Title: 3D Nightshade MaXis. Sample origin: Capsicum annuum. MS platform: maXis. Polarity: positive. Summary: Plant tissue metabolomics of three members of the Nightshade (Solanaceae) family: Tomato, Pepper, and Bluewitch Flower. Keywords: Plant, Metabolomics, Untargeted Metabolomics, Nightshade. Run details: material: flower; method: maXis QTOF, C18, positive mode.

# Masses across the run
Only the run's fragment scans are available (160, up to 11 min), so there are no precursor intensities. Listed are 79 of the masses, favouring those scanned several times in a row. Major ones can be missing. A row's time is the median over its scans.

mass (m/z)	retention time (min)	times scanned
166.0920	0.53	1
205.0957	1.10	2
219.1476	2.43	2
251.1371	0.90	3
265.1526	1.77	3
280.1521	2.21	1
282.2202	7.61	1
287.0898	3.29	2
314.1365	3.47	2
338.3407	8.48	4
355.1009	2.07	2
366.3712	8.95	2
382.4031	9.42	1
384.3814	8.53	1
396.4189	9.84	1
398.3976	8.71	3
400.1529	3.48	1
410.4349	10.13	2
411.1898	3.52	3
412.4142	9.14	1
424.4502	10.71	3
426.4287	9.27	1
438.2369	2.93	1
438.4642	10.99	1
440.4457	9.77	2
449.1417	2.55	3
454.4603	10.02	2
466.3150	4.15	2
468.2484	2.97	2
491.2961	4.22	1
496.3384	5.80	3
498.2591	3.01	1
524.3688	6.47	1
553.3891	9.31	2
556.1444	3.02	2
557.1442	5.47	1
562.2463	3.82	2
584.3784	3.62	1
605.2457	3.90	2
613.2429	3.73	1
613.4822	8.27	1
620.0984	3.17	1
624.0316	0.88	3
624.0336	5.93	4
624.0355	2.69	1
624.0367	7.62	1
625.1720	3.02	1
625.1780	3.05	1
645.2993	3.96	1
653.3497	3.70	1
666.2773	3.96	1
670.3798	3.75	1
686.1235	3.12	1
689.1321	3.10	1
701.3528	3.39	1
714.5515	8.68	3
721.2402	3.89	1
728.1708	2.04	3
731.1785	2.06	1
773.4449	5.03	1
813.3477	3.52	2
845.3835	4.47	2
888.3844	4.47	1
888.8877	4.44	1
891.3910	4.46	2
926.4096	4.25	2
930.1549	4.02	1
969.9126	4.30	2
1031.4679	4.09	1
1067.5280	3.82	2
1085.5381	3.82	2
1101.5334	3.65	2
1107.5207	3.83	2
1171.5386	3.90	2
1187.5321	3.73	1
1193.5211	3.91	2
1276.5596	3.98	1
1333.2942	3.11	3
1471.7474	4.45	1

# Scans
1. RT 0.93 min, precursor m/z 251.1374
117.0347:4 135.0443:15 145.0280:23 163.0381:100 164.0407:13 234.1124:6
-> Likely Caffeoyl putrescin, NCCCCNC(=O)C=Cc1ccc(O)c(O)c1 (C13H18N2O3, [M+H]+). Likely class: Cinnamic acids and derivatives.
Structure candidates for C13H18N2O3 [M+H]+, most likely first:
- Caffeoyl putrescin, NCCCCNC(=O)C=Cc1ccc(O)c(O)c1: 0.88
- something else: 0.12

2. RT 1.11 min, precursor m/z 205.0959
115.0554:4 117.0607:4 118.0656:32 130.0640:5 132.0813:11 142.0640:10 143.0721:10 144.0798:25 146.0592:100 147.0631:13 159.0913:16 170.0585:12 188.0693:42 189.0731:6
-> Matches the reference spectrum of Tryptophan. Formula C11H12N2O2, ion [M+H]+, structure NC(Cc1c[nH]c2ccccc12)C(=O)O.

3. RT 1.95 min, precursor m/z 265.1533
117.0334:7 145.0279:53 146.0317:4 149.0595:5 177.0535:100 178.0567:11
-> Putatively Feruloylputrescine (C14H20N2O3, [M+H]+): C(CCN)CNC(=O)C=Cc1ccc(O)c(OC)c1. Compound class: Phenylpropanoids and polyketides > Cinnamic acids and derivatives.

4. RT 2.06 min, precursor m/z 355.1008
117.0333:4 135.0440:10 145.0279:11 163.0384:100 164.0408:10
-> Neutral formula C16H18O9 ([M+H]+); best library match Chlorogenic Acid, SMILES c1(C=CC(=O)OC2CC(O)(C(=O)O)CC(O)C2O)ccc(O)c(O)c1. The spectrum does not separate it from Cryptochlorogenic acid (O=C(C=Cc1ccc(O)c(O)c1)OC1C(O)CC(O)(C(=O)O)CC1O). Belongs to Organic oxygen compounds / Organooxygen compounds.

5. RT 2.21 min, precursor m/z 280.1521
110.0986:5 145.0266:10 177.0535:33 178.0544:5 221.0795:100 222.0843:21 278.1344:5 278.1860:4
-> Neutral losses: C3H9N to 221.0795. Likely Feruloylcholine, COc1cc(C=CC(=O)OCC[N+](C)(C)C)ccc1O (C15H22NO4, [M]+). Likely class: Cinnamic acids and derivatives.
Structure candidates for C15H22NO4 [M]+, most likely first:
- Feruloylcholine, COc1cc(C=CC(=O)OCC[N+](C)(C)C)ccc1O: 0.76
- COc1ccc(C=CC(=O)OCC[N+](C)(C)C)cc1O: 0.05
- something else: 0.19

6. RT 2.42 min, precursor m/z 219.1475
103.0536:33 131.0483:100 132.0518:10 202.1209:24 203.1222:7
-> C13H19N2O+; most likely C13H18N2O as [M+H]+. No structure assigned. Likely class: Cinnamic acids and derivatives.
Structure candidates for C13H18N2O [M+H]+, most likely first:
- Cinnamoyl putrescin, NCCCCNC(=O)C=Cc1ccccc1: 0.16
- something else: 0.84

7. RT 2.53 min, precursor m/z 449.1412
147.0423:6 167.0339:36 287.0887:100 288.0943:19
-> C22H25O10+; most likely C22H24O10 as [M+H]+. No structure assigned. Likely class: Flavonoids.
Structure candidates for C22H24O10 [M+H]+, most likely first:
- Sakuranin, COc1cc2c(c(OC3OC(CO)C(O)C(O)C3O)c1)C(=O)CC(c1ccc(O)cc1)O2: 0.35
- COc1cc(O)c2c(c1)OC(c1ccc(OC3OC(CO)C(O)C(O)C3O)cc1)CC2=O: 0.12
- something else: 0.53

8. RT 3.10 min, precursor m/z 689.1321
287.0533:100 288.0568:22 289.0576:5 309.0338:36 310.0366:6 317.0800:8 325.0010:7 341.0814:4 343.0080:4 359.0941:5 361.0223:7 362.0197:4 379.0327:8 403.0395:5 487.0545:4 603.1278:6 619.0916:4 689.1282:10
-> Tentatively Luteolin 7-O-(2-apiosyl-6-malonyl)-glucoside, O=C(O)CC(=O)OCC1OC(Oc2cc(O)c3c(=O)cc(-c4ccc(O)c(O)c4)oc3c2)C(OC2OCC(O)(CO)C2O)C(O)C1O or a related isomer (C29H30O18, [M+Na]+). Likely class: Flavonoids.
Structure candidates for C29H30O18 [M+Na]+, most likely first:
- Luteolin 7-O-(2-apiosyl-6-malonyl)-glucoside, O=C(O)CC(=O)OCC1OC(Oc2cc(O)c3c(=O)cc(-c4ccc(O)c(O)c4)oc3c2)C(OC2OCC(O)(CO)C2O)C(O)C1O: 0.21
- something else: 0.79

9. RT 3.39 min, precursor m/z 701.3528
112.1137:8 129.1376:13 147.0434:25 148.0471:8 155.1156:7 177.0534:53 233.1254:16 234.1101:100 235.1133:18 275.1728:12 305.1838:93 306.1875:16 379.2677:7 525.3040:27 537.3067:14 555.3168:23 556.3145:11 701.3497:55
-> [M+H]+ of C39H48N4O8; best candidate, uncertain: COc1cc(C=CC(=O)NCCCNCCCCN(CCCNC(=O)C=Cc2ccc(O)c(OC)c2)C(=O)C=Cc2ccc(O)cc2)ccc1O. Likely class: Cinnamic acids and derivatives.
Structure candidates for C39H48N4O8 [M+H]+, most likely first:
- COc1cc(C=CC(=O)NCCCNCCCCN(CCCNC(=O)C=Cc2ccc(O)c(OC)c2)C(=O)C=Cc2ccc(O)cc2)ccc1O: 0.66
- COc1cc(C=CC(=O)NCCCNCCCCN(CCCNC(=O)C=Cc2ccc(O)cc2)C(=O)C=Cc2ccc(O)c(OC)c2)ccc1O (in silico): 0.03
- something else: 0.31

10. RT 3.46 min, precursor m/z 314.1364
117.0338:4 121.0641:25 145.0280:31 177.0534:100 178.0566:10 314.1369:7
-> [M+H]+, C18H19NO4, c1cc(O)c(OC)cc1C=CC(O)=NCCc1ccc(O)cc1, feruloyltyramine [level 2]. Belongs to Benzenoids / Phenols.

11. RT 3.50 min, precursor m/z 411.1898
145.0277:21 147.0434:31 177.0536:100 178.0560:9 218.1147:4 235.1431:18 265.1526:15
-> Likely COc1cc(C=CC(=O)NCCCCNC(=O)C=Cc2ccc(O)cc2)ccc1O (C23H26N2O5, [M+H]+). Likely class: Cinnamic acids and derivatives.
Structure candidates for C23H26N2O5 [M+H]+, most likely first:
- COc1cc(C=CC(=O)NCCCCNC(=O)C=Cc2ccc(O)cc2)ccc1O: 0.72
- Coumaroyl feruloylputrescine, COc1cc(C=CC(=O)N(CCCCN)C(=O)C=Cc2ccc(O)cc2)ccc1O: 0.04
- something else: 0.24

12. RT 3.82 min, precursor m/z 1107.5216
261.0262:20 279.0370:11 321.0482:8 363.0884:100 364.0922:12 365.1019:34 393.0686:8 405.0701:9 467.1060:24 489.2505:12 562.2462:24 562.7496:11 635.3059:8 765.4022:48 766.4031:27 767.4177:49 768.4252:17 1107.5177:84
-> Tentatively Capsianoside ii, C=CC(C)(CCC=C(C)CCC=C(C)CCC=C(C)COC1OC(C)C(O)C(OC2OC(COC3OC(C)C(O)C(O)C3O)C(O)C(O)C2O)C1O)OC1OC(CO)C(O)C(O)C1OC1OC(CO)C(O)C(O)C1O or a related isomer (C50H84O25, [M+Na]+). Likely class: Prenol lipids.

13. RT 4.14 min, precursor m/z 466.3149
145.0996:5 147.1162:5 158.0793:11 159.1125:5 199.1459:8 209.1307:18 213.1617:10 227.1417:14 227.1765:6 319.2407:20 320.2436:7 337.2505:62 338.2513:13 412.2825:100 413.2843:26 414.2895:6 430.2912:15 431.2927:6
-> C26H43NO6, seen as [M+H]+. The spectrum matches glycocholic acid, C(NC(=O)CCC(C)C1CCC2C3C(O)CC4CC(O)CCC4(C)C3CC(O)C12C)C(=O)O (MSI level 2). Stereochemistry is not determined.

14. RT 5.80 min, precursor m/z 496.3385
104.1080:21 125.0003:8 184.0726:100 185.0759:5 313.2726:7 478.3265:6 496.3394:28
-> Lipid LPC 16:0 (C24H50NO7P, [M+H]+), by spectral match.

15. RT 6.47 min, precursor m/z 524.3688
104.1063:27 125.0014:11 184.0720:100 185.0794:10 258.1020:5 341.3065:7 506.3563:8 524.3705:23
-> LPC 18:0, C26H54NO7P, [M+H]+; lysophosphatidylcholine by its class-specific fragments. Branching and the place of the chain on the backbone are not determined.

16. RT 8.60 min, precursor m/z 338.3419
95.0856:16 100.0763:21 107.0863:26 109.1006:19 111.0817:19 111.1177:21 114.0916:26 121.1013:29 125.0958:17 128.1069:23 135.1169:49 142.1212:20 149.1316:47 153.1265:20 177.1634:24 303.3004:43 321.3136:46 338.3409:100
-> Lipid FA 22:1 amide (C22H43NO, [M+H]+); chains and positions are not fixed.

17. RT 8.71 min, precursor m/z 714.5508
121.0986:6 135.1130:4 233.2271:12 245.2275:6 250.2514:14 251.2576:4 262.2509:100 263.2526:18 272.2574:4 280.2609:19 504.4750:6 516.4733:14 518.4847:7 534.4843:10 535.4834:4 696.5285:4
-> Neutral losses: C6H12O6 to 534.4843. A weak lead: HexCer 34:2;O3, C40H75NO9, [M+H]+.

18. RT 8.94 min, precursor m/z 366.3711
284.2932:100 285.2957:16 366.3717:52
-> Tentatively N-cyclohexyloctadecanamide, CCCCCCCCCCCCCCCCCC(=O)NC1CCCCC1 or a related isomer (C24H47NO, [M+H]+).

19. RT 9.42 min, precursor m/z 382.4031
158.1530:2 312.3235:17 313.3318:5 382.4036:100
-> [M+H]+ of C25H51NO; probably amylamine-C20:0, CCCCCCCCCCCCCCCCCCCC(=O)NCCCCC or a near isomer. Likely class: Fatty Acyls.
Structure candidates for C25H51NO [M+H]+, most likely first:
- amylamine-C20:0, CCCCCCCCCCCCCCCCCCCC(=O)NCCCCC: 0.23
- CCCCCCCCCCCCCCCCCCCC(=O)NCC(C)CC (in silico): 0.05
- CCCCCCCCCCCCCCCCCCCC(=O)NCCC(C)C (in silico): 0.03
- something else: 0.69

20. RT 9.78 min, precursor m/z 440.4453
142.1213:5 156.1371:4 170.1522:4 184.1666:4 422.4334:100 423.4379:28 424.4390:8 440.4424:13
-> C28H58NO2+; most likely C28H57NO2 as [M+H]+. No structure assigned.
Structure candidates for C28H57NO2 [M+H]+, most likely first:
- N-hexyl-22-hydroxydocosanamide, CCCCCCNC(=O)CCCCCCCCCCCCCCCCCCCCCO: 0.07
- CCCCCCCCCCCCCCCCCCCCC(O)CC(=O)NCCCCC (in silico): 0.04
- CCCCCCCCCCCCCCCCCCCC(O)CC(=O)NCCCCCC (in silico): 0.03
- something else: 0.86

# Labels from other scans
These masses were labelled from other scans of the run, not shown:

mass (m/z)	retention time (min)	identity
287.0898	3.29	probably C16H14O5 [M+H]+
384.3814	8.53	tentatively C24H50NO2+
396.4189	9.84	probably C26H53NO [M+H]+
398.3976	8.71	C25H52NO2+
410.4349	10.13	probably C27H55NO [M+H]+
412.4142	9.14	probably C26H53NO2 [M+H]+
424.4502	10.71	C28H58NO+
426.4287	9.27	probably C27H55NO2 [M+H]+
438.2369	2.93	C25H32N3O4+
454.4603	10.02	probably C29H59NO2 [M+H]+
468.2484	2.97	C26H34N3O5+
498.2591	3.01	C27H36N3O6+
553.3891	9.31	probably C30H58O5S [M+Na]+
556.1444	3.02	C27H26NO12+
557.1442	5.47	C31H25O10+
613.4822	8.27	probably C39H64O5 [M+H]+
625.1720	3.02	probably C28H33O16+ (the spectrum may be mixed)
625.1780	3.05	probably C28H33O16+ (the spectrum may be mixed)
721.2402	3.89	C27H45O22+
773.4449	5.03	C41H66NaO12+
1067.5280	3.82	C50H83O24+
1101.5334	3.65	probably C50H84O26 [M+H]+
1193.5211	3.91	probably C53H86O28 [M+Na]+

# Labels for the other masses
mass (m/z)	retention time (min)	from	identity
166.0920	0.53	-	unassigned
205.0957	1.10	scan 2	putatively Tryptophan, C11H12N2O2 [M+H]+
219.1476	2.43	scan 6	probably C13H18N2O [M+H]+
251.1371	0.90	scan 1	likely Caffeoyl putrescin, C13H18N2O3 [M+H]+
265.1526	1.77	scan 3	putatively Feruloylputrescine, C14H20N2O3 [M+H]+
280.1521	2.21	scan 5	likely Feruloylcholine, C15H22NO4 [M]+
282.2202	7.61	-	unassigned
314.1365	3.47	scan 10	putatively feruloyltyramine, C18H19NO4 [M+H]+
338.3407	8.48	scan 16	FA 22:1 amide, C22H43NO [M+H]+, usually a lab contaminant
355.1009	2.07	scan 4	putatively Chlorogenic Acid or an isomer, C16H18O9 [M+H]+
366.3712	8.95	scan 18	tentatively N-cyclohexyloctadecanamide or an isomer, C24H47NO [M+H]+, usually a lab contaminant
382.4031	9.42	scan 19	likely amylamine-C20:0 or an isomer, C25H51NO [M+H]+
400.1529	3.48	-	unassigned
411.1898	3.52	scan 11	likely COc1cc(C=CC(=O)NCCCCNC(=O)C=Cc2ccc(O)cc2)ccc1O, C23H26N2O5 [M+H]+
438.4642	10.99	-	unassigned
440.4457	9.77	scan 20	probably C28H57NO2 [M+H]+
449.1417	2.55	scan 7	probably C22H24O10 [M+H]+
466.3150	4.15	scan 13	putatively glycocholic acid, C26H43NO6 [M+H]+
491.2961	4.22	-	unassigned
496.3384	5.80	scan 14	putatively LPC 16:0, C24H50NO7P [M+H]+
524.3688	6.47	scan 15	LPC 18:0, C26H54NO7P [M+H]+
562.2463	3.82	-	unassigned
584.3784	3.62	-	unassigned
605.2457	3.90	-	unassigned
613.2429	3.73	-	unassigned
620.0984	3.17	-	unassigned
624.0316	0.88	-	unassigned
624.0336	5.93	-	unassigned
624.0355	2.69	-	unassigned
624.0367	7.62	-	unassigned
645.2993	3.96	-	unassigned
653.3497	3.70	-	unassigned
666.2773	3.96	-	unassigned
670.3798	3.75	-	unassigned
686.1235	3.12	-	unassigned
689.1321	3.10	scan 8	tentatively Luteolin 7-O-(2-apiosyl-6-malonyl)-glucoside or an isomer, C29H30O18 [M+Na]+
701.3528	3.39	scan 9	tentatively COc1cc(C=CC(=O)NCCCNCCCCN(CCCNC(=O)C=Cc2ccc(O)c(OC)c2)C(=O)C=Cc2ccc(O)cc2)ccc1O, C39H48N4O8 [M+H]+
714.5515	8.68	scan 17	tentatively HexCer 34:2;O3, C40H75NO9 [M+H]+
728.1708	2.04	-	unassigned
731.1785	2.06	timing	probably [2M+Na]+ of the molecule that gives 355.1009 (putatively Chlorogenic Acid or an isomer)
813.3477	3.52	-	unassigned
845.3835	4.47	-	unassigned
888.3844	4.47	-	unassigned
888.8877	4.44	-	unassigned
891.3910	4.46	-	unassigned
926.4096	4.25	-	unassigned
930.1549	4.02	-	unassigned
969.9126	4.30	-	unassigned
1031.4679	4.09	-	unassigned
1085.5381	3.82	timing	probably [M+H]+ of the molecule that gives 1107.5207 (tentatively Capsianoside ii or an isomer)
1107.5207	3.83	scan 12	tentatively Capsianoside ii or an isomer, C50H84O25 [M+Na]+
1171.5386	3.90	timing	probably [M+H]+ of the molecule that gives 1193.5211 (C53H86O28)
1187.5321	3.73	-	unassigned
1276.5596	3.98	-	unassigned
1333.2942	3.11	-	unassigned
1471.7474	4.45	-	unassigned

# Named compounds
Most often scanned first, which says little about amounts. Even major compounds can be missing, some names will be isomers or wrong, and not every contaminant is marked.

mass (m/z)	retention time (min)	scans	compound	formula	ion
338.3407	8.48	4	FA 22:1 amide, usually a lab contaminant	C22H43NO	[M+H]+
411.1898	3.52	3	likely COc1cc(C=CC(=O)NCCCCNC(=O)C=Cc2ccc(O)cc2)ccc1O	C23H26N2O5	[M+H]+
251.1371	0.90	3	likely Caffeoyl putrescin	C13H18N2O3	[M+H]+
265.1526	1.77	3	putatively Feruloylputrescine	C14H20N2O3	[M+H]+
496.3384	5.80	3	putatively LPC 16:0	C24H50NO7P	[M+H]+
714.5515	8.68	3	tentatively HexCer 34:2;O3	C40H75NO9	[M+H]+
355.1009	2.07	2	putatively Chlorogenic Acid or an isomer	C16H18O9	[M+H]+
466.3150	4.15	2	putatively glycocholic acid	C26H43NO6	[M+H]+
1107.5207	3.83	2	tentatively Capsianoside ii or an isomer	C50H84O25	[M+Na]+
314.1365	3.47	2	putatively feruloyltyramine	C18H19NO4	[M+H]+
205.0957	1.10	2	putatively Tryptophan	C11H12N2O2	[M+H]+
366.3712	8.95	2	tentatively N-cyclohexyloctadecanamide or an isomer, usually a lab contaminant	C24H47NO	[M+H]+
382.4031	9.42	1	likely amylamine-C20:0 or an isomer	C25H51NO	[M+H]+
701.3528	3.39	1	tentatively COc1cc(C=CC(=O)NCCCNCCCCN(CCCNC(=O)C=Cc2ccc(O)c(OC)c2)C(=O)C=Cc2ccc(O)cc2)ccc1O	C39H48N4O8	[M+H]+
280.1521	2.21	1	likely Feruloylcholine	C15H22NO4	[M]+
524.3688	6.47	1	LPC 18:0	C26H54NO7P	[M+H]+
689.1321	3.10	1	tentatively Luteolin 7-O-(2-apiosyl-6-malonyl)-glucoside or an isomer	C29H30O18	[M+Na]+